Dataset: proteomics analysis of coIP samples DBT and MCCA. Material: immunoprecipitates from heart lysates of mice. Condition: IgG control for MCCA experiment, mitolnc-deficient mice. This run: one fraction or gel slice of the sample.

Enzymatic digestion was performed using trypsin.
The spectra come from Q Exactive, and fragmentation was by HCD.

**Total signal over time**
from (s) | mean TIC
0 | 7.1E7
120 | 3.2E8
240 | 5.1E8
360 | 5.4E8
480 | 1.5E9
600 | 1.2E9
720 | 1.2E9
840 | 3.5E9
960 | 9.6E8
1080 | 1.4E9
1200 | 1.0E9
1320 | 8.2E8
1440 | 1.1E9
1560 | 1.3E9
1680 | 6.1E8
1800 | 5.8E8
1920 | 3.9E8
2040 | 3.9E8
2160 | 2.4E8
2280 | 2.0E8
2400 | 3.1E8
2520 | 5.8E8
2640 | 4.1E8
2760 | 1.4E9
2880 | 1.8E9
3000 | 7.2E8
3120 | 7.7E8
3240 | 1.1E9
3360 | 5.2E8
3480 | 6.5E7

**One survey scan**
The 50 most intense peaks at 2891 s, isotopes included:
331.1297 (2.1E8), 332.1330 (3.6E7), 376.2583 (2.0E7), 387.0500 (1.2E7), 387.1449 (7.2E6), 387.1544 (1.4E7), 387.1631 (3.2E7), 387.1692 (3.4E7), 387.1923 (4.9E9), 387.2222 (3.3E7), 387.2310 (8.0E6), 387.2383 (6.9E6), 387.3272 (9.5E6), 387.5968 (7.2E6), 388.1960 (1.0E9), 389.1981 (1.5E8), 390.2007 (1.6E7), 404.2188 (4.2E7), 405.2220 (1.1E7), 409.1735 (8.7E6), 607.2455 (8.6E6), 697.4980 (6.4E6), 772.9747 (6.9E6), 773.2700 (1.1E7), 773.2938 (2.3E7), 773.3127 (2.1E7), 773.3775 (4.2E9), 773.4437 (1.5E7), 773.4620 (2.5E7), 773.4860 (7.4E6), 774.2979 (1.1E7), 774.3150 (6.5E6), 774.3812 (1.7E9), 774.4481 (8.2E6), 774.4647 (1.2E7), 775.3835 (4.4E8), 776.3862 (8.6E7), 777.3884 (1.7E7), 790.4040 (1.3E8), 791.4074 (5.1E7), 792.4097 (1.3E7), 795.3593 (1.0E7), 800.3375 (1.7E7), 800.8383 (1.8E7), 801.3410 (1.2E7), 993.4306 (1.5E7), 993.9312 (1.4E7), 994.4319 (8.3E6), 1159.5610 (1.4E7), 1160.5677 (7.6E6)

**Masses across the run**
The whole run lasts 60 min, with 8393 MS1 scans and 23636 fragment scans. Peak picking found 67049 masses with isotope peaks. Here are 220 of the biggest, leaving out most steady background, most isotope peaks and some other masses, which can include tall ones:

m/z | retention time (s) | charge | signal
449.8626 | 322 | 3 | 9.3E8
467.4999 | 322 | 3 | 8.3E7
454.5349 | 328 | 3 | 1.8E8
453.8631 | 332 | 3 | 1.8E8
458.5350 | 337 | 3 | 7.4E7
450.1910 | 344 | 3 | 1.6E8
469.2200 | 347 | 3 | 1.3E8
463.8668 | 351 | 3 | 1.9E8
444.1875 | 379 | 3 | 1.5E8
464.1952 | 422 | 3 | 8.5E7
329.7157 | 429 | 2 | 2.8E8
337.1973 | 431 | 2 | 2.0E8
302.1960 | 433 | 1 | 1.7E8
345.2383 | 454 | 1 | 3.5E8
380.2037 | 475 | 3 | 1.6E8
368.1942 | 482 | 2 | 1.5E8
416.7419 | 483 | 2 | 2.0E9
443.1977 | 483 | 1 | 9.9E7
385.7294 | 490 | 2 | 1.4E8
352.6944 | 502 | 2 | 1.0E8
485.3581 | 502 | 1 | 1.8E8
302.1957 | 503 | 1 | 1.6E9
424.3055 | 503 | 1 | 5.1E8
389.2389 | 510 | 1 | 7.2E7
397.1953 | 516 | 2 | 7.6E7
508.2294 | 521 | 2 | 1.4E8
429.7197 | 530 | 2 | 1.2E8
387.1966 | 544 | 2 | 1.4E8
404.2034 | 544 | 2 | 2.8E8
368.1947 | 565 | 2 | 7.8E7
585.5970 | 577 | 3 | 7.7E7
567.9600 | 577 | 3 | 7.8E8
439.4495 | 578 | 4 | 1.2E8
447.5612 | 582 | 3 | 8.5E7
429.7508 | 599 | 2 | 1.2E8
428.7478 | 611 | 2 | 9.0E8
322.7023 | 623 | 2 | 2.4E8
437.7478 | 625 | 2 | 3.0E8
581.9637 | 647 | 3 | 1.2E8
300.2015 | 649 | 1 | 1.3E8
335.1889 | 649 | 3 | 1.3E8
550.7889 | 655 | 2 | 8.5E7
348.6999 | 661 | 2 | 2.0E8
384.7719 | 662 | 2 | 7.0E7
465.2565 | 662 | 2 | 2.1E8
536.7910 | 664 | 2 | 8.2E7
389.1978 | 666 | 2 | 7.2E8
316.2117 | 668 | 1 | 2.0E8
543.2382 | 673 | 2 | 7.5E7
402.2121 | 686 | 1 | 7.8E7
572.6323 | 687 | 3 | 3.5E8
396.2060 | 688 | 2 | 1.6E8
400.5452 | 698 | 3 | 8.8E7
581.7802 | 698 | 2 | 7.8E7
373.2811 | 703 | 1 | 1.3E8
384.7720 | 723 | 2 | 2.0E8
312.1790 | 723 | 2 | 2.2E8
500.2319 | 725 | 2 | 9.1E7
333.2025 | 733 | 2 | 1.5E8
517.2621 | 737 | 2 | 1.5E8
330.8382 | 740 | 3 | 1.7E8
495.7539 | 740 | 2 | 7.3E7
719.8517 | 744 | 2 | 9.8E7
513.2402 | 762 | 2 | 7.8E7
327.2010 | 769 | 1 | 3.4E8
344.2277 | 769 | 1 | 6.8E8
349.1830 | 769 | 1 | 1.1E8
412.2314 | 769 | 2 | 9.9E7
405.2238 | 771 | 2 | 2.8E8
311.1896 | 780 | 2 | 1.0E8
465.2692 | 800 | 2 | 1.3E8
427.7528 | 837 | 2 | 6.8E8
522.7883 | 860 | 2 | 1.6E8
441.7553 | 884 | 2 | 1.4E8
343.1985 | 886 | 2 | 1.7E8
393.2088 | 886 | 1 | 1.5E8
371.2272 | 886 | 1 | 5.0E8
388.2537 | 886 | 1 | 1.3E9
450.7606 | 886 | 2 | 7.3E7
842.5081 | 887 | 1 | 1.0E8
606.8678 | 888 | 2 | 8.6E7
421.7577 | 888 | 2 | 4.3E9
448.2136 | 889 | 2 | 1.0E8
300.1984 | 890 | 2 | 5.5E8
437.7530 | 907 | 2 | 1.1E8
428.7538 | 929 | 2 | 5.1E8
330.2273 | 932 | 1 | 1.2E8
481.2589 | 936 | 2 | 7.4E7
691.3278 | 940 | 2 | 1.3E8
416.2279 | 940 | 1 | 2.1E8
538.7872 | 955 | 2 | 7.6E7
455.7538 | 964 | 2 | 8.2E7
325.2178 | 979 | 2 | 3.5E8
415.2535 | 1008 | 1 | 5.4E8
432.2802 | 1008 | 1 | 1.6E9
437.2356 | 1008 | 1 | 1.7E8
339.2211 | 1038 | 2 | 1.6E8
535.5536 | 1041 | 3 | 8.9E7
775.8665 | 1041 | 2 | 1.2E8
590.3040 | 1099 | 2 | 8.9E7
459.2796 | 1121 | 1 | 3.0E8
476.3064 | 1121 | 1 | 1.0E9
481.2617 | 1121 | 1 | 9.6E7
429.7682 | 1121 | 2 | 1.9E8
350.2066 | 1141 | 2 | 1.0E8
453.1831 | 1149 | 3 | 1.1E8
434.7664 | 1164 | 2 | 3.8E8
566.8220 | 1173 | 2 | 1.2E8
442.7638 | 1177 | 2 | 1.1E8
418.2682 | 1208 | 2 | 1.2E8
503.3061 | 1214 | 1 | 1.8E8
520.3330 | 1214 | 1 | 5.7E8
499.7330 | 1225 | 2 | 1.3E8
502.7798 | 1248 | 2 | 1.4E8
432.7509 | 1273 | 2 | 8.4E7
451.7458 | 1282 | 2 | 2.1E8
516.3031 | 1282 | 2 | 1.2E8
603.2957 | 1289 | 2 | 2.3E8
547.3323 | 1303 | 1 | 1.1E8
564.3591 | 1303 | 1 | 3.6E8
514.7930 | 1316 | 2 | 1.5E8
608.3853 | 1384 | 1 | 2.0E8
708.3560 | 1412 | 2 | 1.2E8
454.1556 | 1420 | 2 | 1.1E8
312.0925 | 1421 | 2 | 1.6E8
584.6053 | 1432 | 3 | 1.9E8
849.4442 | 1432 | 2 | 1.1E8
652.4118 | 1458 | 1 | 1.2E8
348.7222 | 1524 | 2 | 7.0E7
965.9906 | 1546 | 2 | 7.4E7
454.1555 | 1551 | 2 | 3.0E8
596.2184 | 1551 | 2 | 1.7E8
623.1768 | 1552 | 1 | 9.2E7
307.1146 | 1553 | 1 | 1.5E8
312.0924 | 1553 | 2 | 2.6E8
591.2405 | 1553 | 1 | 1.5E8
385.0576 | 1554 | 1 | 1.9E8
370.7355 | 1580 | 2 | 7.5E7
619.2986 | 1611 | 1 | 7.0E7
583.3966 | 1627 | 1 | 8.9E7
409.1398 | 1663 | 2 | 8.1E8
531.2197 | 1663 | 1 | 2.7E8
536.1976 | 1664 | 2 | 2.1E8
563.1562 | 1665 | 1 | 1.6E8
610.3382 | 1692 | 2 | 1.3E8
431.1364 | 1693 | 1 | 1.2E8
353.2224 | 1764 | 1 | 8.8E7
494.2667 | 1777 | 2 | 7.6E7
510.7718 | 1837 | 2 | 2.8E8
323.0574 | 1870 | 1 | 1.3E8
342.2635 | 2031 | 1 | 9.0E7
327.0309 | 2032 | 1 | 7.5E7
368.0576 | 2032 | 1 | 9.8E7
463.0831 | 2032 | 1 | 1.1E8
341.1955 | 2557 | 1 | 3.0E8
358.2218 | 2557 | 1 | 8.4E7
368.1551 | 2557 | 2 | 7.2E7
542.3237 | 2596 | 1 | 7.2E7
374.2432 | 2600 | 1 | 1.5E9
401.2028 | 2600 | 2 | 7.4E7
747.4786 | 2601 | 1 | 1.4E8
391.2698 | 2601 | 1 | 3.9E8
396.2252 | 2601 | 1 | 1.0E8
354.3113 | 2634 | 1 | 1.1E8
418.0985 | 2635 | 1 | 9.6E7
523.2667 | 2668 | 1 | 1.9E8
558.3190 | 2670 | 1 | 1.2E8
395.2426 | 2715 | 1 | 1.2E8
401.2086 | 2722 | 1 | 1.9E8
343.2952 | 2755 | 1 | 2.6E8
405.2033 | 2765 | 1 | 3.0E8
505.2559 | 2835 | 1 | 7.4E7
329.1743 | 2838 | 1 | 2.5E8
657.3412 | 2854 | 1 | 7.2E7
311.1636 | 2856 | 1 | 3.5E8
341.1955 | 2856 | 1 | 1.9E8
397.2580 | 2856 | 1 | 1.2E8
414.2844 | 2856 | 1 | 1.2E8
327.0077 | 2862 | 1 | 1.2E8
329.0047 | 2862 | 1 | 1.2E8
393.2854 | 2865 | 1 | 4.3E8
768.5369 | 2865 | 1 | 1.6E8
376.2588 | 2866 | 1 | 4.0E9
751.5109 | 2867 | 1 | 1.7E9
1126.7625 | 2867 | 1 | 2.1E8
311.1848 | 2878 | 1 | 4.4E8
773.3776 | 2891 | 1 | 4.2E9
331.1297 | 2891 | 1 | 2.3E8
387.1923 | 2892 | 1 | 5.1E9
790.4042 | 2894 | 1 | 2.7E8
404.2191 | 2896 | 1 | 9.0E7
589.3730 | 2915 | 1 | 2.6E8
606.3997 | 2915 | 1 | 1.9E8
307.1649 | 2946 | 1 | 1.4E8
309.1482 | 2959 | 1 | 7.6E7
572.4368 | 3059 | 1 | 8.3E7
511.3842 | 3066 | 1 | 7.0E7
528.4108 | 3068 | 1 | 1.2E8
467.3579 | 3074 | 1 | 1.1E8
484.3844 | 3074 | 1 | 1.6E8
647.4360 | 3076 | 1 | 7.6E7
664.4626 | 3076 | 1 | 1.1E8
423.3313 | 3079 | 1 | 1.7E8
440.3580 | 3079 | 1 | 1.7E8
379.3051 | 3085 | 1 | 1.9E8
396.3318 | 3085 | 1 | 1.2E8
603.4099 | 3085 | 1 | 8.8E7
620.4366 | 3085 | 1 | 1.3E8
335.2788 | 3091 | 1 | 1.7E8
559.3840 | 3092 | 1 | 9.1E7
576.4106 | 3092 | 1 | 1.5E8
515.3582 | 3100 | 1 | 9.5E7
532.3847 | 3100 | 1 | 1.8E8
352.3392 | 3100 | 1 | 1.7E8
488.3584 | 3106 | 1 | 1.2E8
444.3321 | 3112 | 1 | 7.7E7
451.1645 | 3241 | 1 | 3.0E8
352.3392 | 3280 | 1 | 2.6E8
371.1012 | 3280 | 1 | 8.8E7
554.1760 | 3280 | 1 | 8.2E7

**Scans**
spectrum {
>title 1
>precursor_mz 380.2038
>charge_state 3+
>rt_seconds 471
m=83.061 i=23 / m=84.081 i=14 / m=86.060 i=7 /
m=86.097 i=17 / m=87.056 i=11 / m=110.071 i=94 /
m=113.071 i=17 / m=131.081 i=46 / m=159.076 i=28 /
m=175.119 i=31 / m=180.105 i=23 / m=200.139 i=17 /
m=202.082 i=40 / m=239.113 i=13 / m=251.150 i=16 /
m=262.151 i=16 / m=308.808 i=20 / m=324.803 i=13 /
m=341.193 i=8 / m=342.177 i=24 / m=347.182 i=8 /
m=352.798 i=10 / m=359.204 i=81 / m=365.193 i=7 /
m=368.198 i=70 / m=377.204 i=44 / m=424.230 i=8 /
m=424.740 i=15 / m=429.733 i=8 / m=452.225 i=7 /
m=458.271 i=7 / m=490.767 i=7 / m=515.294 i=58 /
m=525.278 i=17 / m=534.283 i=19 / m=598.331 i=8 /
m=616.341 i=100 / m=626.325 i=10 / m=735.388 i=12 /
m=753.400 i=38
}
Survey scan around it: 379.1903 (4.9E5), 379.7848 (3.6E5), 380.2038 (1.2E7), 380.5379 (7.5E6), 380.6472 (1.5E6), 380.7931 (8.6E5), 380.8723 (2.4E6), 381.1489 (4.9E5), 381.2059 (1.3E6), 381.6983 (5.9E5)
Suggested sequence: ASNLHTGVPSR
Assignment confidence: 99%
Close rivals: -
Source protein: Immunoglobulin kappa chain variable 15-103 (Igkv15-103, A0A140T8P3)
Ions assigned: 175.119 [y1]; 262.151 [y2]; 359.204 [y3]; 180.105 [y3²⁺]; 458.271 [y4]; 515.294 [y5]; 616.341 [y6]; 753.400 [y7]; 377.204 [y7²⁺]; 490.767 [y9²⁺]; 534.283 [y10²⁺]; 159.076 [b2]; 341.193 [y3-H2O]; 342.177 [y3-NH3]; 598.331 [y6-H2O]; 735.388 [y7-H2O]; 424.740 [y8-H2O²⁺]; 525.278 [y10-H2O²⁺]; 131.081 [a2]; 202.082 [int. SN]; 239.113 [int. HT]; 251.150 [int. LH]; 365.193 [int. NLH]; 452.225 [int. SNLH]; 86.097 [imm(L/I)]; 87.056 [imm(N)]; 110.071 [imm(H)]

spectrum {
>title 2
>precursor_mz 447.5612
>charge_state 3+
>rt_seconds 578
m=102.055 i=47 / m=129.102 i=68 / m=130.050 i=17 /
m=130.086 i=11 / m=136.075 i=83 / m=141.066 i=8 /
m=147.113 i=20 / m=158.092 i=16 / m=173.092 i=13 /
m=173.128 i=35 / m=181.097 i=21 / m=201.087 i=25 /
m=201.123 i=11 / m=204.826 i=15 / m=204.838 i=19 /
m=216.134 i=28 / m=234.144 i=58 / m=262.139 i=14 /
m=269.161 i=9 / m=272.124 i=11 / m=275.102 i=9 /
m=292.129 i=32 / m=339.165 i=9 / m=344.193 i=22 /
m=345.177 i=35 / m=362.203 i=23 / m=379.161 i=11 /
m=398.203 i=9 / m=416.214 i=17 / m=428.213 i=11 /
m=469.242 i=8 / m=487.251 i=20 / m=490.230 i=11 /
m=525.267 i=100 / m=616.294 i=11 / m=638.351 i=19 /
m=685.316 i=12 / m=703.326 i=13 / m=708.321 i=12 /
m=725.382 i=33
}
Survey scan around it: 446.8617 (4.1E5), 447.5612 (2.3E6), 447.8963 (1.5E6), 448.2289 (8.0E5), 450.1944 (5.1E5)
Suggested sequence: SKAEAESLYQSK
Assignment confidence: 99%
Close rivals: -
Source protein: Keratin, type II cytoskeletal 1 (KRT1, P04264, Homo sapiens) (or a close relative), a common contaminant
Ions assigned: 147.113 [y1]; 234.144 [y2]; 362.203 [y3]; 525.267 [y4]; 638.351 [y5]; 725.382 [y6]; 216.134 [b2]; 416.214 [b4]; 487.251 [b5]; 616.294 [b6]; 703.326 [b7]; 129.102 [y1-H2O]; 130.086 [y1-NH3]; 344.193 [y3-H2O]; 345.177 [y3-NH3]; 173.092 [y3-NH3²⁺]; 269.161 [b3-H2O]; 398.203 [b4-H2O]; 469.242 [b5-H2O]; 685.316 [b7-H2O]; 173.128 [int. SL-CO]; 201.087 [int. AE]; 201.123 [int. SL]; 272.124 [int. AEA]; 292.129 [int. YQ]; 379.161 [int. YQS]; 102.055 [imm(E)]; 136.075 [imm(Y)]

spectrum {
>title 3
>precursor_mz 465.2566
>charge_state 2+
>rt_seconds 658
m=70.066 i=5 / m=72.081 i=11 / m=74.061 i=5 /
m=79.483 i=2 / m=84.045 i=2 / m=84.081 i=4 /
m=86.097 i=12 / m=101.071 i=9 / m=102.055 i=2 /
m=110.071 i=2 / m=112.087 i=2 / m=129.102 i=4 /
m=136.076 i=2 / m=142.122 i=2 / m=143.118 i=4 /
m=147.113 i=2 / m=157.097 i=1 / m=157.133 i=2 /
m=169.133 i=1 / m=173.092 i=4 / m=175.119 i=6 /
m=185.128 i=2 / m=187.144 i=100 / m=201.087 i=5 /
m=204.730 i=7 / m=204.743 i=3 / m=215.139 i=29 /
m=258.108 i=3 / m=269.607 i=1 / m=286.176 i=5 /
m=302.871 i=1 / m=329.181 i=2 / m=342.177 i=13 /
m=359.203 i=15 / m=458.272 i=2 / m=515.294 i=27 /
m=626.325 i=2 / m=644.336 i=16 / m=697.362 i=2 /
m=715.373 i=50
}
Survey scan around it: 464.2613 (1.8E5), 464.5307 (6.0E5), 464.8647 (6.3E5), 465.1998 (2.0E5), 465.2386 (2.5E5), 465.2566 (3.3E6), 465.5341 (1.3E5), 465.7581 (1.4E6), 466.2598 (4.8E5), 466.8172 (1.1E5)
Suggested sequence: TLAEGVPSR
Assignment confidence: 99%
Close rivals: -
Source protein: Immunoglobulin kappa variable 12-44 (Igkv12-44, A0A140T8M2)
Ions assigned: 175.119 [y1]; 359.203 [y3]; 458.272 [y4]; 515.294 [y5]; 644.336 [y6]; 715.373 [y7]; 215.139 [b2]; 286.176 [b3]; 342.177 [y3-NH3]; 626.325 [y6-H2O]; 697.362 [y7-H2O]; 74.061 [a1]; 187.144 [a2]; 129.102 [int. GV-CO]; 157.097 [int. GV]; 157.133 [int. LA-CO]; 173.092 [int. AE-CO]; 185.128 [int. LA]; 201.087 [int. AE]; 258.108 [int. AEG]; 70.066 [imm(P)]; 72.081 [imm(V)]; 84.045 [imm(E-H2O)]; 86.097 [imm(L/I)]; 102.055 [imm(E)]; 112.087 [imm(R-NH3)]

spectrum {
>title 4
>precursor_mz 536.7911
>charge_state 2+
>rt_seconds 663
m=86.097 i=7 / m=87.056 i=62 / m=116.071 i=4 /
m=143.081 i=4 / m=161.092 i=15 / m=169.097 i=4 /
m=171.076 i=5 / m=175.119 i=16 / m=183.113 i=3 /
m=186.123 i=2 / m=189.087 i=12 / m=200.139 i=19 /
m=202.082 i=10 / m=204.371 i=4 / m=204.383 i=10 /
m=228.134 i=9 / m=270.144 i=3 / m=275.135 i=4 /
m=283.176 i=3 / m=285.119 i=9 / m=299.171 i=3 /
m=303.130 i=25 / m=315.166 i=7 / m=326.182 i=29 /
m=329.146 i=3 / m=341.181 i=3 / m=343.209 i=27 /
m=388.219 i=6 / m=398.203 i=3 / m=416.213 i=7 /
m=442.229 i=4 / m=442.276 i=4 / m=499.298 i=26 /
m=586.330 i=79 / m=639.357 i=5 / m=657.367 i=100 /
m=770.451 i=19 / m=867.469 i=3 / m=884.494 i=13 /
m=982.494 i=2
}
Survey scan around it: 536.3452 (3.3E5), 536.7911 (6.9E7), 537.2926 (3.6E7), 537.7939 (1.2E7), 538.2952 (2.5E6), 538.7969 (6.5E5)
Suggested sequence: TSNLASGVPAR
Assignment confidence: 99%
Close rivals: -
Source protein: Anti-VIPase light chain variable region (Q8K1F2)
Ions assigned: 175.119 [y1]; 343.209 [y3]; 442.276 [y4]; 499.298 [y5]; 586.330 [y6]; 657.367 [y7]; 770.451 [y8]; 884.494 [y9]; 189.087 [b2]; 303.130 [b3]; 416.213 [b4]; 326.182 [y3-NH3]; 639.357 [y7-H2O]; 867.469 [y9-NH3]; 171.076 [b2-H2O]; 285.119 [b3-H2O]; 398.203 [b4-H2O]; 161.092 [a2]; 275.135 [a3]; 388.219 [a4]; 169.097 [int. PA]; 200.139 [int. NL-CO]; 202.082 [int. SN]; 228.134 [int. NL]; 299.171 [int. NLA]; 315.166 [int. SNL]; 341.181 [int. SGVP]; 86.097 [imm(L/I)]; 87.056 [imm(N)]

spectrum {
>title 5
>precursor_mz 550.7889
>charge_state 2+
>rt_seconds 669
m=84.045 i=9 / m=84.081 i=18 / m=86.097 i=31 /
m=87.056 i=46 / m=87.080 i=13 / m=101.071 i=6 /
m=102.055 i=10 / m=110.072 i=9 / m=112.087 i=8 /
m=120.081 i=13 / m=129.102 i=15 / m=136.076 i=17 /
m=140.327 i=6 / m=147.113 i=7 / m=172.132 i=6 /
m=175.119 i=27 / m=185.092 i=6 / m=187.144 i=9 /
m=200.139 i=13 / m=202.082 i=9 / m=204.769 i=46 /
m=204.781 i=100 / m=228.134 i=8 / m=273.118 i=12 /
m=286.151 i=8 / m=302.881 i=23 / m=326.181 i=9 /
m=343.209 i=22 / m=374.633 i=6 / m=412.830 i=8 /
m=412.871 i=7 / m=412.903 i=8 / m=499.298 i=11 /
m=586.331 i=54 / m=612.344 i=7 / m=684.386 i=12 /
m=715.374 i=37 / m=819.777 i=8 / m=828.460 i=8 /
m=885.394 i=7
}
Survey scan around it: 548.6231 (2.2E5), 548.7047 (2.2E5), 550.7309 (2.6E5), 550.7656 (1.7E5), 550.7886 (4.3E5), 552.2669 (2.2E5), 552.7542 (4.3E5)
Suggested sequence: ASNLESGVPAR
Assignment confidence: 99%
Close rivals: -
Source protein: a variant or close relative of Igk protein (Igk, Q58EU8)
Ions assigned: 175.119 [y1]; 343.209 [y3]; 499.298 [y5]; 586.331 [y6]; 715.374 [y7]; 828.460 [y8]; 273.118 [b3]; 326.181 [y3-NH3]; 84.045 [imm(E-H2O)]; 86.097 [imm(L/I)]; 87.056 [imm(N)]; 102.055 [imm(E)]; 112.087 [imm(R-NH3)]

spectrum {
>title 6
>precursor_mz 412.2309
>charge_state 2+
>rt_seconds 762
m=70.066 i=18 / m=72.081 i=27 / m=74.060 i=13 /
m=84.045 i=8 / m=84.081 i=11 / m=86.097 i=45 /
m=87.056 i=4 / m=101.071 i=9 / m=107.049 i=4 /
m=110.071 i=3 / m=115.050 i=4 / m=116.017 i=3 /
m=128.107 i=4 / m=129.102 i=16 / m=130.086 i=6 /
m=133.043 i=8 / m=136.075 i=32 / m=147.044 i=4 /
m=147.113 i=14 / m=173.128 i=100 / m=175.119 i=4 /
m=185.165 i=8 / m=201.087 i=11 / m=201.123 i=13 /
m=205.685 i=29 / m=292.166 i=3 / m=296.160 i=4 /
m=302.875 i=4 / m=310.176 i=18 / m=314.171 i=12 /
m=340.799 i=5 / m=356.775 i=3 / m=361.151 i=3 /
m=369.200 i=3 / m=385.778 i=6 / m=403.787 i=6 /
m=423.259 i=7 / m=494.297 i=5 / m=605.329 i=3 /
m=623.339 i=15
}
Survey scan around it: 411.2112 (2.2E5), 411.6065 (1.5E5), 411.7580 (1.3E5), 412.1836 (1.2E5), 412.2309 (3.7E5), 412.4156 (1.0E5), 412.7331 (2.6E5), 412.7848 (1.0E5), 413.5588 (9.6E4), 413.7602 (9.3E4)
Suggested sequence: TVEALYK
Assignment confidence: 99%
Close rivals: -
Source protein: Solute carrier family 25 member 3 (Slc25a3, Q8VEM8)
Ions assigned: 147.113 [y1]; 310.176 [y2]; 423.259 [y3]; 494.297 [y4]; 623.339 [y5]; 201.123 [b2]; 129.102 [y1-H2O]; 130.086 [y1-NH3]; 292.166 [y2-H2O]; 605.329 [y5-H2O]; 74.060 [a1]; 173.128 [a2]; 201.087 [int. EA]; 296.160 [int. EAL-H2O]; 314.171 [int. EAL]; 72.081 [imm(V)]; 84.045 [imm(E-H2O)]; 84.081 [imm(K-NH3)]; 86.097 [imm(L/I)]; 136.075 [imm(Y)]

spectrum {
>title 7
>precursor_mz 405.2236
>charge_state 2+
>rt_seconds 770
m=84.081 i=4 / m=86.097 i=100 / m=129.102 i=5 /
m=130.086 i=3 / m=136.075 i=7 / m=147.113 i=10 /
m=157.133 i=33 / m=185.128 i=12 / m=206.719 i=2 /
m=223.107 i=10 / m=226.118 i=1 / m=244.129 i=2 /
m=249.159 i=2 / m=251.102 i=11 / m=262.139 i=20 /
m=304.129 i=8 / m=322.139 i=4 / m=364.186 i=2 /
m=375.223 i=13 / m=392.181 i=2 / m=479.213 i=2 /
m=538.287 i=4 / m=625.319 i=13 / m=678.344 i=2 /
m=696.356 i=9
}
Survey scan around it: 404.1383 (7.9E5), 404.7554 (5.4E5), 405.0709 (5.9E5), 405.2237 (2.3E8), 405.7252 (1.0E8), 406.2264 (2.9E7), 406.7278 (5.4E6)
Suggested sequence: LASYLDK
Assignment confidence: 99%
Close rivals: -
Source protein: Keratin, type I cytoskeletal 10 (KRT10, P13645, Homo sapiens) (or a close relative), a common contaminant
Ions assigned: 147.113 [y1]; 262.139 [y2]; 375.223 [y3]; 538.287 [y4]; 625.319 [y5]; 696.356 [y6]; 185.128 [b2]; 129.102 [y1-H2O]; 130.086 [y1-NH3]; 244.129 [y2-H2O]; 678.344 [y6-H2O]; 157.133 [a2]; 223.107 [int. SY-CO]; 251.102 [int. SY]; 304.129 [int. ASY-H2O]; 322.139 [int. ASY]; 364.186 [int. SYL]; 392.181 [int. YLD]; 479.213 [int. SYLD]; 84.081 [imm(K-NH3)]; 86.097 [imm(L/I)]; 136.075 [imm(Y)]

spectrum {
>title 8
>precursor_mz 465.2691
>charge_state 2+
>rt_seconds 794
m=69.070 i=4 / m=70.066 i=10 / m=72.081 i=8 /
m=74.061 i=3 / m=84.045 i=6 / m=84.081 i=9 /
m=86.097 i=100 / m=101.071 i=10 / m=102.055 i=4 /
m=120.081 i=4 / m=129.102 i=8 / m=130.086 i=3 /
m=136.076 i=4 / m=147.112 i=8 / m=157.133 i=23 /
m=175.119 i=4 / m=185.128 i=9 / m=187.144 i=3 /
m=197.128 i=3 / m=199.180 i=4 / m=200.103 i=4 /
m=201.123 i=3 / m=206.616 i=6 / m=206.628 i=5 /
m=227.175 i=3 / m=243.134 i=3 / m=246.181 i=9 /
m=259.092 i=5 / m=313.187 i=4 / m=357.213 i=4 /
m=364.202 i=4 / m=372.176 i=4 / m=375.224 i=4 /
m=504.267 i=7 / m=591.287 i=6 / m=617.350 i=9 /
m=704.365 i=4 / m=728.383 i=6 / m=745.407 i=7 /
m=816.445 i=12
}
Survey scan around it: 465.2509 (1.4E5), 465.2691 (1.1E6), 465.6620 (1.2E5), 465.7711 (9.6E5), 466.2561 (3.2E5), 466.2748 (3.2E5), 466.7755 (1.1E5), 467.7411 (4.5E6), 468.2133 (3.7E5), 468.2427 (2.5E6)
Suggested sequence: IAQLEEVK
Assignment confidence: 99%
Close rivals: -
Source protein: ATP synthase peripheral stalk subunit b, mitochondrial (Atp5pb, Q9CQQ7)
Ions assigned: 147.112 [y1]; 246.181 [y2]; 375.224 [y3]; 504.267 [y4]; 617.350 [y5]; 745.407 [y6]; 816.445 [y7]; 185.128 [b2]; 313.187 [b3]; 129.102 [y1-H2O]; 130.086 [y1-NH3]; 357.213 [y3-H2O]; 728.383 [y6-NH3]; 364.202 [y6-H2O²⁺]; 157.133 [a2]; 200.103 [int. AQ]; 243.134 [int. LE]; 259.092 [int. EE]; 372.176 [int. LEE]; 72.081 [imm(V)]; 84.045 [imm(E-H2O)]; 84.081 [imm(K-NH3)]; 86.097 [imm(L/I)]; 101.071 [imm(Q)]; 102.055 [imm(E)]

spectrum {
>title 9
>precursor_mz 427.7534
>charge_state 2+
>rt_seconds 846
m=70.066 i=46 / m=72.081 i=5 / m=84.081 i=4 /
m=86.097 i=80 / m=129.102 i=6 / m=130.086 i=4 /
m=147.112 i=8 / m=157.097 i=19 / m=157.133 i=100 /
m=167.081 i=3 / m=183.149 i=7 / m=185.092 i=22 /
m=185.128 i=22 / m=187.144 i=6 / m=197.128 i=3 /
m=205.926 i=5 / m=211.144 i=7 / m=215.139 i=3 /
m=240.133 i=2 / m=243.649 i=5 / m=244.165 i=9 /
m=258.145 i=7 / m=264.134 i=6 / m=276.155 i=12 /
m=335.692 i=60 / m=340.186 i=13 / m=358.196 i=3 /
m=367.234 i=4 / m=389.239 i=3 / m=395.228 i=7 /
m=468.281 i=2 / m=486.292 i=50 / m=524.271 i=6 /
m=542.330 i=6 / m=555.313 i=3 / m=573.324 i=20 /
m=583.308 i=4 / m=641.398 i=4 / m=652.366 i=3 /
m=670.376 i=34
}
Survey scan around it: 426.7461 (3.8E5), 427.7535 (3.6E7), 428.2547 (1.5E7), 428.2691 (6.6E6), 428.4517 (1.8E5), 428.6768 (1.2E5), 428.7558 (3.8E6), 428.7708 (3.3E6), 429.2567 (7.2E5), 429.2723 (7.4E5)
Suggested sequence: ALPSPIEK
Assignment confidence: 99%
Close rivals: -
Source protein: Ig-like domain-containing protein (Q9D8L4)
Ions assigned: 147.112 [y1]; 276.155 [y2]; 389.239 [y3]; 486.292 [y4]; 243.649 [y4²⁺]; 573.324 [y5]; 670.376 [y6]; 335.692 [y6²⁺]; 185.128 [b2]; 129.102 [y1-H2O]; 130.086 [y1-NH3]; 258.145 [y2-H2O]; 468.281 [y4-H2O]; 555.313 [y5-H2O]; 652.366 [y6-H2O]; 157.133 [a2]; 157.097 [int. PS-CO]; 167.081 [int. PS-H2O]; 183.149 [int. LP-CO]; 185.092 [int. PS]; 211.144 [int. LP]; 340.186 [int. PIE]; 395.228 [int. LPSP]; 524.271 [int. PSPIE]; 70.066 [imm(P)]; 84.081 [imm(K-NH3)]; 86.097 [imm(L/I)]

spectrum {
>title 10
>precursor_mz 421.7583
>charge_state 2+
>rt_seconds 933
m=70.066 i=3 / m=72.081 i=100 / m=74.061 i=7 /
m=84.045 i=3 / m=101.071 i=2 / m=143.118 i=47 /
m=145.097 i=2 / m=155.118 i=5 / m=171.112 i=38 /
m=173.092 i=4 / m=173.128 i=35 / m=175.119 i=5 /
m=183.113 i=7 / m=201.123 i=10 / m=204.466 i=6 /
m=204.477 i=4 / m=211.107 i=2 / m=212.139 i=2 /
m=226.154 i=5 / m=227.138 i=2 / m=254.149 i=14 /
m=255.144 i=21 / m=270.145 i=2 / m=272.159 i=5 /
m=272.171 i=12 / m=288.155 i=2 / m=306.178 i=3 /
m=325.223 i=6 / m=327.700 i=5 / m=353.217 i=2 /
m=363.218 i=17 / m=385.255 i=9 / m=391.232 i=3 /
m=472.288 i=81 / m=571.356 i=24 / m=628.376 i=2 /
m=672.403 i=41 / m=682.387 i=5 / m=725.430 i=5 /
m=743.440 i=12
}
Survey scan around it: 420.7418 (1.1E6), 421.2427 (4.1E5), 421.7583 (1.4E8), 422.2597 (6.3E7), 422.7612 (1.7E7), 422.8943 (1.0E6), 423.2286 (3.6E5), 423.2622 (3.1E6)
Suggested sequence: VATVSLPR
Assignment confidence: 99%
Close rivals: -
Source protein: Trypsin (P00761, Sus scrofa), a common contaminant
Ions assigned: 175.119 [y1]; 272.171 [y2]; 385.255 [y3]; 472.288 [y4]; 672.403 [y6]; 743.440 [y7]; 171.112 [b2]; 272.159 [b3]; 255.144 [y2-NH3]; 327.700 [y6-H2O²⁺]; 725.430 [y7-H2O]; 363.218 [y7-H2O²⁺]; 254.149 [b3-H2O]; 353.217 [b4-H2O]; 143.118 [a2]; 145.097 [int. AT-CO]; 173.092 [int. AT]; 173.128 [int. TV-CO]; 183.113 [int. TV-H2O]; 201.123 [int. TV]; 270.145 [int. TVS-H2O]; 288.155 [int. TVS]; 70.066 [imm(P)]; 72.081 [imm(V)]; 74.061 [imm(T)]

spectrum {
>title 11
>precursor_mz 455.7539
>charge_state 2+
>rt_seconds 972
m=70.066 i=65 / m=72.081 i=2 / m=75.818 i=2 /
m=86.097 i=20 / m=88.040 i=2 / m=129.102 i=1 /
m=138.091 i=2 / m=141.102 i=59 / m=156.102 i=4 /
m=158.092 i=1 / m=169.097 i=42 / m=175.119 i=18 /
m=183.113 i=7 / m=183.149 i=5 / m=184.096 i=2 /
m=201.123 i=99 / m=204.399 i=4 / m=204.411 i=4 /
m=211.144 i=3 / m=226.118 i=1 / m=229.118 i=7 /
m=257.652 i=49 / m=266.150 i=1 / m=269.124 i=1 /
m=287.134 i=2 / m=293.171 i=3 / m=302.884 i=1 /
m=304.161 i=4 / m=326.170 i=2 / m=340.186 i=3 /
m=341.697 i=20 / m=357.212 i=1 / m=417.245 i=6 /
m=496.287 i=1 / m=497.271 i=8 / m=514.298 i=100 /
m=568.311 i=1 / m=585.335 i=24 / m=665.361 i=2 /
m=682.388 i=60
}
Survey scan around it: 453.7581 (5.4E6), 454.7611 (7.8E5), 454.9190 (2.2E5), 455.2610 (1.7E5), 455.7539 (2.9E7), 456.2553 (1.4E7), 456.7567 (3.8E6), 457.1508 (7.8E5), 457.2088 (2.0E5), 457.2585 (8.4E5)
Suggested sequence: DLPAPIER
Assignment confidence: 99%
Close rivals: -
Source protein: Immunoglobulin heavy constant gamma 2A (Ighg2a, P01865) (or a close relative)
Ions assigned: 175.119 [y1]; 304.161 [y2]; 417.245 [y3]; 514.298 [y4]; 257.652 [y4²⁺]; 585.335 [y5]; 293.171 [y5²⁺]; 682.388 [y6]; 341.697 [y6²⁺]; 229.118 [b2]; 326.170 [b3]; 158.092 [y1-NH3]; 287.134 [y2-NH3]; 496.287 [y4-H2O]; 497.271 [y4-NH3]; 568.311 [y5-NH3]; 665.361 [y6-NH3]; 88.040 [a1]; 201.123 [a2]; 141.102 [int. PA-CO]; 169.097 [int. PA]; 183.149 [int. LP-CO]; 211.144 [int. LP]; 266.150 [int. PAP]; 340.186 [int. PIE]; 70.066 [imm(P)]; 86.097 [imm(L/I)]

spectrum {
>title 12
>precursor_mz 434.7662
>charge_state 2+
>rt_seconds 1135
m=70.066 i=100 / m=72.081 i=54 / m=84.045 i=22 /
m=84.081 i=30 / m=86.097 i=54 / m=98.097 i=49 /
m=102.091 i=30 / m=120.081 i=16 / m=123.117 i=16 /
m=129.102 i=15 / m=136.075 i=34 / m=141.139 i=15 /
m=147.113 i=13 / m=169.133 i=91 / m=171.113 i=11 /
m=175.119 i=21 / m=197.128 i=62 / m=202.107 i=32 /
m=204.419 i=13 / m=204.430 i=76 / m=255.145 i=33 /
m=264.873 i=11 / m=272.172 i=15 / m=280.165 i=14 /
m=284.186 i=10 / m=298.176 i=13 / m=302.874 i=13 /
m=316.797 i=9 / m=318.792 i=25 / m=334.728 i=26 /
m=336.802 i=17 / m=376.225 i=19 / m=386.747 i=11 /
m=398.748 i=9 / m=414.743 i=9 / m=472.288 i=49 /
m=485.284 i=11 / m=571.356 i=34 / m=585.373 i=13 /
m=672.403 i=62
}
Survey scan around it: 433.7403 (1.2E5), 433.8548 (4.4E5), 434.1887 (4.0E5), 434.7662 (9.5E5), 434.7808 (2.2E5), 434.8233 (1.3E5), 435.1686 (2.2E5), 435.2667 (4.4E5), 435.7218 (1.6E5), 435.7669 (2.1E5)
Suggested sequence: LSPVISPR
Assignment confidence: 90%
Close rivals: -
Source protein: Phosphodiesterase (Pde4d, F6QFD1)
Ions assigned: 175.119 [y1]; 272.172 [y2]; 472.288 [y4]; 571.356 [y5]; 298.176 [b3]; 255.145 [y2-NH3]; 280.165 [b3-H2O]; 70.066 [imm(P)]; 72.081 [imm(V)]; 86.097 [imm(L/I)]

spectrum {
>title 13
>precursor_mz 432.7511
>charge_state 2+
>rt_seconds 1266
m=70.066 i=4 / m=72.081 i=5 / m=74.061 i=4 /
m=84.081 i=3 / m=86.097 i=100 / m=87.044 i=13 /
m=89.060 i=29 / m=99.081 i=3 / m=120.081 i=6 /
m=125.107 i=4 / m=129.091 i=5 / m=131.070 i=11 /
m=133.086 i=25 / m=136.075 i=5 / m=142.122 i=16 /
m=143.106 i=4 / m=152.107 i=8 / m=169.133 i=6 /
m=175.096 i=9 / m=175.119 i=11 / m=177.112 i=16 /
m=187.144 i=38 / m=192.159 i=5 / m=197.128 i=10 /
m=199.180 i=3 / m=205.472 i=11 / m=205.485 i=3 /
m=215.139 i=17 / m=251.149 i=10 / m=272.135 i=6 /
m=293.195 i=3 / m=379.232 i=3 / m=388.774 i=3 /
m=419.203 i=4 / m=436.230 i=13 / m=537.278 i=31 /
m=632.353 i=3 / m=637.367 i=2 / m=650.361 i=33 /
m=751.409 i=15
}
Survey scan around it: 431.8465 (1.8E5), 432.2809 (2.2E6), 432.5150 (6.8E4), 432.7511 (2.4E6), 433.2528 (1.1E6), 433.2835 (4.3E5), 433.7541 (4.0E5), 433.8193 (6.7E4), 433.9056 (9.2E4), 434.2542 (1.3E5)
Suggested sequence: LTLTFNR
Assignment confidence: 98%
Close rivals: -
Source protein: ATP synthase F(1) complex subunit gamma, mitochondrial (Atp5f1c, Q91VR2)
Ions assigned: 175.119 [y1]; 436.230 [y3]; 537.278 [y4]; 650.361 [y5]; 751.409 [y6]; 215.139 [b2]; 272.135 [y2-NH3]; 419.203 [y3-NH3]; 632.353 [y5-H2O]; 197.128 [b2-H2O]; 187.144 [a2]; 74.061 [imm(T)]; 86.097 [imm(L/I)]; 120.081 [imm(F)]

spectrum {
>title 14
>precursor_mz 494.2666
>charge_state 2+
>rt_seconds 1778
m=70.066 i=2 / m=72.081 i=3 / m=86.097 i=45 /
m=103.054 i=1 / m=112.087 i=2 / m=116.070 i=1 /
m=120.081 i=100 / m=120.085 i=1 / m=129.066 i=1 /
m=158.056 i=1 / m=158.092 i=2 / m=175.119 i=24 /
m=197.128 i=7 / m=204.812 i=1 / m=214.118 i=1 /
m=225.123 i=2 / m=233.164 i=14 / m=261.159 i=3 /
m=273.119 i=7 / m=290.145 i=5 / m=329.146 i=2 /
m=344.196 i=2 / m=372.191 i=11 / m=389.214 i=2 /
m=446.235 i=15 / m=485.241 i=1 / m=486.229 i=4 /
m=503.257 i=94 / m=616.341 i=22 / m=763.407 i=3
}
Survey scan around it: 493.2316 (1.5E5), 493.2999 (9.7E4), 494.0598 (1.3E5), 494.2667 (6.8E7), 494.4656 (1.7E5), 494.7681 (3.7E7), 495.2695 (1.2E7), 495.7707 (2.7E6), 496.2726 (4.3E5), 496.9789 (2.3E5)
Suggested sequence: [Gln->pyro-Glu]-QIFLGGVDR
Assignment confidence: 99%
Close rivals: -
Source protein: ADP/ATP translocase 1 (Slc25a4, P48962)
Ions assigned: 175.119 [y1]; 290.145 [y2]; 389.214 [y3]; 446.235 [y4]; 503.257 [y5]; 616.341 [y6]; 763.407 [y7]; 225.123 [b2]; 372.191 [b3]; 158.092 [y1-NH3]; 273.119 [y2-NH3]; 485.241 [y5-H2O]; 486.229 [y5-NH3]; 197.128 [a2]; 344.196 [a3]; 214.118 [int. GGV]; 233.164 [int. IF-CO]; 261.159 [int. IF]; 329.146 [int. GGVD]; 72.081 [imm(V)]; 86.097 [imm(L/I)]; 112.087 [imm(R-NH3)]; 120.081 [imm(F)]

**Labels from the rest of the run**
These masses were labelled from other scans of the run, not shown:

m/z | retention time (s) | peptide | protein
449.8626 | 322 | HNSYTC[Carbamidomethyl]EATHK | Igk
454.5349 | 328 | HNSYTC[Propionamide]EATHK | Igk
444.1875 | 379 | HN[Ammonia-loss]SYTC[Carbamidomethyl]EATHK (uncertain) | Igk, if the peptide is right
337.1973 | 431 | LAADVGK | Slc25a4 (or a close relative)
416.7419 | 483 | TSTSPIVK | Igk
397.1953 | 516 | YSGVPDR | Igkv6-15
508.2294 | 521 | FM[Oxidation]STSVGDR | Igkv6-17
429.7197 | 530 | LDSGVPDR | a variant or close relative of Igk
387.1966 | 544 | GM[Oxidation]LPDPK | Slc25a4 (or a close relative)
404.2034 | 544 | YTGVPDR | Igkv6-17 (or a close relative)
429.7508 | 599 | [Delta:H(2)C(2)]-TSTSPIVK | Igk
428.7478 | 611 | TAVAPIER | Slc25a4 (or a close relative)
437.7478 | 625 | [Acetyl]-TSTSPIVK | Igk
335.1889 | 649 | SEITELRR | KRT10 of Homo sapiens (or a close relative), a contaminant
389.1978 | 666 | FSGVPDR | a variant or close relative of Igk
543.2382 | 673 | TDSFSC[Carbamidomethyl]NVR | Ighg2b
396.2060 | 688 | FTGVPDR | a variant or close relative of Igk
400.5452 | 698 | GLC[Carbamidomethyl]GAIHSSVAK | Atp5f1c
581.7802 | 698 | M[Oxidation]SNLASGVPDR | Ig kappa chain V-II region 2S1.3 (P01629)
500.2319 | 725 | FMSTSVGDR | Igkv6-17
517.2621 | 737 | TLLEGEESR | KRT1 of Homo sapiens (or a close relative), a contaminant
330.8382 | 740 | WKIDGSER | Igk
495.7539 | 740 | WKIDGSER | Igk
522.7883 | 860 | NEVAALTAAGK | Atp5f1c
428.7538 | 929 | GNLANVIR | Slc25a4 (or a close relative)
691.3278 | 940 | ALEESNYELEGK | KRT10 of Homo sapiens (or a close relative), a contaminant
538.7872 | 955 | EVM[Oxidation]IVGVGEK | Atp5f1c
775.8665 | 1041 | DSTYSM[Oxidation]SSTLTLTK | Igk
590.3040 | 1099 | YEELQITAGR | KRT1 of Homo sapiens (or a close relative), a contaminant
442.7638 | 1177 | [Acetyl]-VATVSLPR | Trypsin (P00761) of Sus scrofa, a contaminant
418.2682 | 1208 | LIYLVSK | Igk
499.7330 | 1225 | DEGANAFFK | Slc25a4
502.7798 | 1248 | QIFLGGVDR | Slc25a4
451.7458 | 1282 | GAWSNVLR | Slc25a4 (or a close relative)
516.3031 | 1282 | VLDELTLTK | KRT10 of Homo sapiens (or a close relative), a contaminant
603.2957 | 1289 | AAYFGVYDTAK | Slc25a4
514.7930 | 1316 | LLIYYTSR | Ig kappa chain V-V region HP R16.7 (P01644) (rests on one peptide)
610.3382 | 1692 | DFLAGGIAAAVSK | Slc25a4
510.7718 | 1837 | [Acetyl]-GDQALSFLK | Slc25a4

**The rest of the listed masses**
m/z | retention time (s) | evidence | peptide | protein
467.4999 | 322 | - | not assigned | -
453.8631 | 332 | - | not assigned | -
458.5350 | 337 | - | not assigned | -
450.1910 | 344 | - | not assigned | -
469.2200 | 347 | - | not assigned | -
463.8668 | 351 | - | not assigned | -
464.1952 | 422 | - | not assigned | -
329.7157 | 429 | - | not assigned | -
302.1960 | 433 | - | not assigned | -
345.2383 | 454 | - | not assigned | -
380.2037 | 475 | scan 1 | ASNLHTGVPSR | Igkv15-103
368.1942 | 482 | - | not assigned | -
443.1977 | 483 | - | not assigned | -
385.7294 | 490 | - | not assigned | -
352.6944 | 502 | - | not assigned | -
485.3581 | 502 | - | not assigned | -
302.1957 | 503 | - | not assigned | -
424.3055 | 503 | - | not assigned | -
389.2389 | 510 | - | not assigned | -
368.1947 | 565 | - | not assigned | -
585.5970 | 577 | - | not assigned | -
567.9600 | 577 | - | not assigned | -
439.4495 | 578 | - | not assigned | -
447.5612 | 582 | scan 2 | SKAEAESLYQSK | KRT1 of Homo sapiens (or a close relative), a contaminant
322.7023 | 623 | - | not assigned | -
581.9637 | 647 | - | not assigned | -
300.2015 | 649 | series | likely a PEG-type polymer or detergent, one of a series 44.026 Da apart in neutral mass | -
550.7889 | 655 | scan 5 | ASNLESGVPAR | a variant or close relative of Igk
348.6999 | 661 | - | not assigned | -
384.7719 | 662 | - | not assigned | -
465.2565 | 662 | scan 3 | TLAEGVPSR | Igkv12-44
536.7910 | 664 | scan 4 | TSNLASGVPAR | Anti-VIPase light chain variable region (Q8K1F2)
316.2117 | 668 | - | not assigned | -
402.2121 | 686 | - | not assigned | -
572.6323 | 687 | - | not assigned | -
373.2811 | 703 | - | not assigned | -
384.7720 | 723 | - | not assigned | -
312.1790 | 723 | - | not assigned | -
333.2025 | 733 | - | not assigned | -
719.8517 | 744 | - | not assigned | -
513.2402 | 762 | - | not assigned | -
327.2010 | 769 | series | likely a PEG-type polymer or detergent, one of a series 44.026 Da apart in neutral mass | -
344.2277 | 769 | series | likely a PEG-type polymer or detergent, one of a series 44.026 Da apart in neutral mass | -
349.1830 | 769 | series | likely a PEG-type polymer or detergent, one of a series 44.026 Da apart in neutral mass | -
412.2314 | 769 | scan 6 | TVEALYK | Slc25a3
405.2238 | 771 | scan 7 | LASYLDK | KRT10 of Homo sapiens (or a close relative), a contaminant
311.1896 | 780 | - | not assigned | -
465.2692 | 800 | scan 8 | IAQLEEVK | Atp5pb
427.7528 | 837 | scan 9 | ALPSPIEK | Ig-like domain-containing protein (Q9D8L4)
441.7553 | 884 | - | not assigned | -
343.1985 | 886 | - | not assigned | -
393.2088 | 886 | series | likely a PEG-type polymer or detergent, one of a series 44.026 Da apart in neutral mass | -
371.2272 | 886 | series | likely a PEG-type polymer or detergent, one of a series 44.026 Da apart in neutral mass | -
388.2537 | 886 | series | likely a PEG-type polymer or detergent, one of a series 44.026 Da apart in neutral mass | -
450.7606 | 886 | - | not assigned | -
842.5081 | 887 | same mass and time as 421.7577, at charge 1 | VATVSLPR | Trypsin (P00761) of Sus scrofa, a contaminant
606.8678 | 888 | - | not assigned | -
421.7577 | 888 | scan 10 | VATVSLPR | Trypsin (P00761) of Sus scrofa, a contaminant
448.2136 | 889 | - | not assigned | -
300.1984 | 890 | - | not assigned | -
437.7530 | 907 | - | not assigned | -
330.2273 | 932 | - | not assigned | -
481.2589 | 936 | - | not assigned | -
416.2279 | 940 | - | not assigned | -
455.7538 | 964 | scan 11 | DLPAPIER | Ighg2a (or a close relative)
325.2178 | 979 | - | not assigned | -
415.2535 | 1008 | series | likely a PEG-type polymer or detergent, one of a series 44.026 Da apart in neutral mass | -
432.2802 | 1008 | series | likely a PEG-type polymer or detergent, one of a series 44.026 Da apart in neutral mass | -
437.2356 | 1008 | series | likely a PEG-type polymer or detergent, one of a series 44.026 Da apart in neutral mass | -
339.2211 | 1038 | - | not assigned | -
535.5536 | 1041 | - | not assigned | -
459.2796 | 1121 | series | likely a PEG-type polymer or detergent, one of a series 44.026 Da apart in neutral mass | -
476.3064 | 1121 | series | likely a PEG-type polymer or detergent, one of a series 44.026 Da apart in neutral mass | -
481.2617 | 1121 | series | likely a PEG-type polymer or detergent, one of a series 44.026 Da apart in neutral mass | -
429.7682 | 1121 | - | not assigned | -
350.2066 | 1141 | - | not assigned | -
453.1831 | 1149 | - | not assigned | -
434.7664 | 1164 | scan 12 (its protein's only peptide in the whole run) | LSPVISPR | Pde4d (rests on one peptide)
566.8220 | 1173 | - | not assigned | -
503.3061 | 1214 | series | likely a PEG-type polymer or detergent, one of a series 44.026 Da apart in neutral mass | -
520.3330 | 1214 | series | likely a PEG-type polymer or detergent, one of a series 44.026 Da apart in neutral mass | -
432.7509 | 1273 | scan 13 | LTLTFNR | Atp5f1c
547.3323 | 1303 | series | likely a PEG-type polymer or detergent, one of a series 44.026 Da apart in neutral mass | -
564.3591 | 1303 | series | likely a PEG-type polymer or detergent, one of a series 44.026 Da apart in neutral mass | -
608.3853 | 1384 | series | likely a PEG-type polymer or detergent, one of a series 44.026 Da apart in neutral mass | -
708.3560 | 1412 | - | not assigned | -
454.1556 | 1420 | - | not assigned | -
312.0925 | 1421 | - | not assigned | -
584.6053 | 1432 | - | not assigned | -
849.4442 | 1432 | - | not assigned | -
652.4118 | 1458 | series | likely a PEG-type polymer or detergent, one of a series 44.026 Da apart in neutral mass | -
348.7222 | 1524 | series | likely a PEG-type polymer or detergent, one of a series 44.026 Da apart in neutral mass | -
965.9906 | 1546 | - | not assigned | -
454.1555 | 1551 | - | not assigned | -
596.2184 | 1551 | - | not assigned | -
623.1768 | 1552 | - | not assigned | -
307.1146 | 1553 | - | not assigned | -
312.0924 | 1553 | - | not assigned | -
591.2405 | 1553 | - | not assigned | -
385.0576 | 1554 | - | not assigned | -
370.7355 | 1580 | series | likely a PEG-type polymer or detergent, one of a series 44.026 Da apart in neutral mass | -
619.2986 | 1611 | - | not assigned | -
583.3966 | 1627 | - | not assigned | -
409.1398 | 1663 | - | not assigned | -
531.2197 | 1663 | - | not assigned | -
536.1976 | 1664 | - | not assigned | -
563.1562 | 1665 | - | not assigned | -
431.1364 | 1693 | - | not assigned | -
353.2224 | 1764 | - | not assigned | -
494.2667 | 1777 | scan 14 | [Gln->pyro-Glu]-QIFLGGVDR | Slc25a4
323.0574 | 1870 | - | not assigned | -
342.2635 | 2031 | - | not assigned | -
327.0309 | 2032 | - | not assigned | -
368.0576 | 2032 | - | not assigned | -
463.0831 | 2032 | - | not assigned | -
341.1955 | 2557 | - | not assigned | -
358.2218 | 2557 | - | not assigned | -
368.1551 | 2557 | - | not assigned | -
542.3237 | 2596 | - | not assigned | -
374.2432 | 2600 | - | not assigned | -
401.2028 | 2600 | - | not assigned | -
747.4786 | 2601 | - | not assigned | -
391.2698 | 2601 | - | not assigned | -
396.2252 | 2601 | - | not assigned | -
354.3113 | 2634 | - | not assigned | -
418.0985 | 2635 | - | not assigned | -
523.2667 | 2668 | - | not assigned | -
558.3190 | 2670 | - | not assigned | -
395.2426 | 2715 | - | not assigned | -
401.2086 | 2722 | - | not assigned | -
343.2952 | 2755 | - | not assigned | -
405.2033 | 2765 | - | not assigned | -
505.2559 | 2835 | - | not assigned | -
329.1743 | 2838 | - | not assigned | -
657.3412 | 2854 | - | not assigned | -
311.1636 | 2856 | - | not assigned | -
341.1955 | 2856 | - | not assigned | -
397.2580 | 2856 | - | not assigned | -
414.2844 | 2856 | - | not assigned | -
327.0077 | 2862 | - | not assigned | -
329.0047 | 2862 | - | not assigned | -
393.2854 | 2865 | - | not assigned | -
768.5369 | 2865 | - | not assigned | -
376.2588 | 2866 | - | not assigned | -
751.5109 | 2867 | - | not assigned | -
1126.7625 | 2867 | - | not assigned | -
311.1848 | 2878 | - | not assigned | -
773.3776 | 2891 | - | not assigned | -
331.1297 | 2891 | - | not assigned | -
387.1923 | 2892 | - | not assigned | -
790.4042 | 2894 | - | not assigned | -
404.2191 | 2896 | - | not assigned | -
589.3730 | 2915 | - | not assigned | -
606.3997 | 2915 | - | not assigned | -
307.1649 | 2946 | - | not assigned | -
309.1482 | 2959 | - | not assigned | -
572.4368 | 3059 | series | likely a PEG-type polymer or detergent, one of a series 44.026 Da apart in neutral mass | -
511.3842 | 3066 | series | likely a PEG-type polymer or detergent, one of a series 44.026 Da apart in neutral mass | -
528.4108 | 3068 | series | likely a PEG-type polymer or detergent, one of a series 44.026 Da apart in neutral mass | -
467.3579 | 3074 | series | likely a PEG-type polymer or detergent, one of a series 44.026 Da apart in neutral mass | -
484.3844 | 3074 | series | likely a PEG-type polymer or detergent, one of a series 44.026 Da apart in neutral mass | -
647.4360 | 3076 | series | likely a PEG-type polymer or detergent, one of a series 44.026 Da apart in neutral mass | -
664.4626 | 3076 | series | likely a PEG-type polymer or detergent, one of a series 44.026 Da apart in neutral mass | -
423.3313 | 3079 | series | likely a PEG-type polymer or detergent, one of a series 44.026 Da apart in neutral mass | -
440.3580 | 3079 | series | likely a PEG-type polymer or detergent, one of a series 44.026 Da apart in neutral mass | -
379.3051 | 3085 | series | likely a PEG-type polymer or detergent, one of a series 44.026 Da apart in neutral mass | -
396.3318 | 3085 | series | likely a PEG-type polymer or detergent, one of a series 44.026 Da apart in neutral mass | -
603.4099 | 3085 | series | likely a PEG-type polymer or detergent, one of a series 44.026 Da apart in neutral mass | -
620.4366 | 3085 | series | likely a PEG-type polymer or detergent, one of a series 44.026 Da apart in neutral mass | -
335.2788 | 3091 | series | likely a PEG-type polymer or detergent, one of a series 44.026 Da apart in neutral mass | -
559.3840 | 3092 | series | likely a PEG-type polymer or detergent, one of a series 44.026 Da apart in neutral mass | -
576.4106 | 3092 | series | likely a PEG-type polymer or detergent, one of a series 44.026 Da apart in neutral mass | -
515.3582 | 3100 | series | likely a PEG-type polymer or detergent, one of a series 44.026 Da apart in neutral mass | -
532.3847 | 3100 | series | likely a PEG-type polymer or detergent, one of a series 44.026 Da apart in neutral mass | -
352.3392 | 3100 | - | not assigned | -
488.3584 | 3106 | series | likely a PEG-type polymer or detergent, one of a series 44.026 Da apart in neutral mass | -
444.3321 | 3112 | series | likely a PEG-type polymer or detergent, one of a series 44.026 Da apart in neutral mass | -
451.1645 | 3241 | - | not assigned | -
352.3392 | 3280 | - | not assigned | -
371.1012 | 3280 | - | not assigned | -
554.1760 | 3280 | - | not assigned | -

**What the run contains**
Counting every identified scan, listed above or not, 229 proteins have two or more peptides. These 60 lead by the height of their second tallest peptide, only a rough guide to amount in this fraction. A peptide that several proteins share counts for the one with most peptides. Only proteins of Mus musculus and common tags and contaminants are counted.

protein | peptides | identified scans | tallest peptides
Igk protein (Igk, Q58EU8) | 70 | 243 | 2.0E9 9.3E8 7.2E8
ADP/ATP translocase 1 (Slc25a4, P48962) | 28 | 153 | 9.0E8 6.0E8 5.1E8
Keratin, type I cytoskeletal 10 (KRT10, P13645, Homo sapiens), a common contaminant | 34 | 102 | 2.8E8 1.9E8 1.4E8
Keratin, type II cytoskeletal 1 (KRT1, P04264, Homo sapiens), a common contaminant | 41 | 110 | 1.5E8 1.4E8 8.9E7
Immunoglobulin kappa chain variable 6-17 (Igkv6-17, P01633) | 6 | 18 | 2.8E8 1.4E8 6.7E7
Immunoglobulin kappa variable 12-44 (Igkv12-44, A0A140T8M2) | 3 | 7 | 2.1E8 1.0E8 1.0E6
ATP synthase F(1) complex subunit gamma, mitochondrial (Atp5f1c, Q91VR2) | 14 | 54 | 1.6E8 8.8E7 8.4E7
Ig kappa chain V-II region 2S1.3 (P01629) | 6 | 12 | 1.6E8 7.8E7 1.0E7
Myosin light chain 3 (Myl3, P09542) | 16 | 48 | 7.9E7 7.2E7 5.8E7
Solute carrier family 25 member 3 (Slc25a3, Q8VEM8) | 13 | 28 | 9.9E7 6.6E7 4.1E7
Keratin, type II cytoskeletal 2 epidermal (KRT2, P35908, Homo sapiens), a common contaminant | 27 | 42 | 7.6E7 6.2E7 4.6E7
Trypsin (P00761, Sus scrofa), a common contaminant | 8 | 80 | 4.3E9 6.1E7 1.1E7
Ig-like domain-containing protein (Q9D8L4) | 18 | 68 | 6.8E8 5.8E7 1.6E7
Immunoglobulin heavy constant gamma 2A (Ighg2a, P01865) (or a close relative) | 17 | 48 | 8.2E7 5.2E7 9.5E6
Immunoglobulin G-binding protein G (spg, P06654, Streptococcus sp.), a common contaminant | 10 | 29 | 5.2E7 4.0E7 1.9E7
Immunoglobulin kappa variable 6-15 (Igkv6-15, A0A140T8M5) | 4 | 7 | 7.6E7 4.0E7 2.4E6
Anti-human Langerin 2G3 lambda chain (G0YP42) | 9 | 34 | 6.4E7 3.1E7 1.8E7
Ig kappa chain V-V region MOPC 21 (P01634) | 6 | 11 | 8.0E7 2.9E7 9.4E6
Igh protein (Igh, Q6PJA7) | 7 | 9 | 3.5E7 2.9E7 8.8E6
Immunoglobulin heavy constant gamma 2B (Ighg2b, P01867) | 12 | 32 | 7.5E7 2.8E7 1.1E7
Anti-HIV fusion peptide monocolonal anitbody light chain vFP5.01 (A0A2S0DFH5) | 3 | 12 | 5.0E7 2.8E7 4.0E6
ScFv B8E5 protein (scFv B8E5, Q6KB05) | 2 | 3 | 4.4E7 2.7E7
ATP synthase peripheral stalk subunit b, mitochondrial (Atp5pb, Q9CQQ7) | 13 | 31 | 1.3E8 2.6E7 2.5E7
ENSMUSG00000076577 protein (Igkv8-30, Q52L64) | 14 | 33 | 2.5E7 2.4E7 8.2E6
Cytochrome b-c1 complex subunit Rieske, mitochondrial (Uqcrfs1, Q9CR68) | 10 | 29 | 5.7E7 2.3E7 1.5E7
Anti-VIPase light chain variable region (Q8K1F2) | 10 | 38 | 8.2E7 2.2E7 4.8E6
Mitochondrial 2-oxoglutarate/malate carrier protein (Slc25a11, Q9CR62) | 19 | 45 | 2.1E7 2.0E7 1.9E7
Keratin, type I cytoskeletal 9 (KRT9, P35527, Homo sapiens), a common contaminant | 24 | 42 | 1.9E7 1.9E7 1.7E7
Enoyl-CoA delta isomerase 1, mitochondrial (Eci1, P42125) | 12 | 32 | 2.5E7 1.9E7 1.8E7
Immunoglobulin kappa variable 1-132 (Igkv1-132, A0A0B4J1H9) | 3 | 4 | 4.0E7 1.8E7 6.6E6
Electron transfer flavoprotein subunit beta (Etfb, Q9DCW4) | 13 | 27 | 3.1E7 1.7E7 1.2E7
Mitochondrial carnitine/acylcarnitine carrier protein (Slc25a20, Q9Z2Z6) | 13 | 17 | 1.7E7 1.5E7 1.4E7
ADP/ATP translocase 2 (Slc25a5, P51881) | 8 | 14 | 2.3E7 1.4E7 1.3E7
3-hydroxyacyl-CoA dehydrogenase type-2 (Hsd17b10, O08756) | 14 | 32 | 5.2E7 1.3E7 1.2E7
Electron transfer flavoprotein subunit alpha, mitochondrial (Etfa, Q99LC5) | 12 | 20 | 1.2E7 1.2E7 5.2E6
Ig kappa chain V region Mem5 (P84750) | 2 | 3 | 2.2E7 1.2E7
ScFv 6H8 protein (scFv 6H8, Q7TQM2) | 4 | 11 | 1.5E7 1.0E7 4.7E6
Succinate--CoA ligase [ADP/GDP-forming] subunit alpha, mitochondrial (Suclg1, Q9WUM5) | 9 | 16 | 1.2E7 9.9E6 8.8E6
Small ribosomal subunit protein mS26 (Mrps26, Q80ZS3) | 6 | 11 | 1.4E7 9.4E6 8.2E6
Small ribosomal subunit protein uS4 (Rps9, Q6ZWN5) | 9 | 9 | 1.1E7 9.4E6 8.0E6
Protein NipSnap homolog 2 (Nipsnap2, O55126) | 6 | 7 | 8.7E6 8.4E6 8.1E6
Alpha-crystallin B chain (Cryab, P23927) | 8 | 9 | 1.4E7 8.3E6 7.1E6
Albumin (ALB, P02769, Bos taurus), a common contaminant | 7 | 7 | 1.1E7 7.9E6 6.5E6
2,4-dienoyl-CoA reductase [(3E)-enoyl-CoA-producing], mitochondrial (Decr1, Q9CQ62) | 10 | 14 | 1.5E7 7.7E6 7.1E6
Triosephosphate isomerase (Tpi1, P17751) | 9 | 14 | 8.1E6 7.7E6 3.8E6
Glyceraldehyde-3-phosphate dehydrogenase (Gapdh, P16858) | 5 | 5 | 9.7E6 7.7E6 1.3E6
Four and a half LIM domains protein 2 (Fhl2, O70433) | 3 | 4 | 8.1E6 7.7E6 4.4E5
Glutamine amidotransferase-like class 1 domain-containing protein 3, mitochondrial (Gatd3, Q9D172) | 5 | 6 | 1.9E7 7.6E6 6.6E6
D-beta-hydroxybutyrate dehydrogenase, mitochondrial (Bdh1, Q80XN0) | 7 | 13 | 1.2E7 7.5E6 5.2E6
Keratin, type II cytoskeletal 5 (KRT5, P13647, Homo sapiens), a common contaminant | 12 | 12 | 1.2E7 7.5E6 6.7E6
Troponin I, cardiac muscle (Tnni3, P48787) | 9 | 13 | 7.0E6 7.0E6 6.9E6
Igh protein (Igh, Q4V9Z4) | 2 | 4 | 6.5E6 6.5E6
Large ribosomal subunit protein eL19 (Rpl19, P84099) | 2 | 2 | 8.0E6 6.5E6
Immunoglobulin kappa variable 4-55 (Igkv4-55, A0A0B4J1I9) | 5 | 15 | 1.2E7 6.4E6 5.6E6
Heat shock protein beta-1 (Hspb1, P14602) | 7 | 12 | 7.5E6 6.0E6 4.1E6
Igh protein (Igh, Q58E61) | 5 | 7 | 8.2E6 6.0E6 3.1E6
Ras-related protein Rab-11B (Rab11b, P46638) (or a close relative) | 7 | 7 | 5.7E6 5.5E6 4.5E6
Large ribosomal subunit protein eL13 (Rpl13, P47963) | 5 | 7 | 7.3E6 5.3E6 3.1E6
Enoyl-CoA hydratase, mitochondrial (Echs1, Q8BH95) | 9 | 13 | 1.3E7 5.2E6 3.4E6
Small ribosomal subunit protein mS34 (Mrps34, Q9JIK9) | 5 | 7 | 5.4E6 5.1E6 4.7E6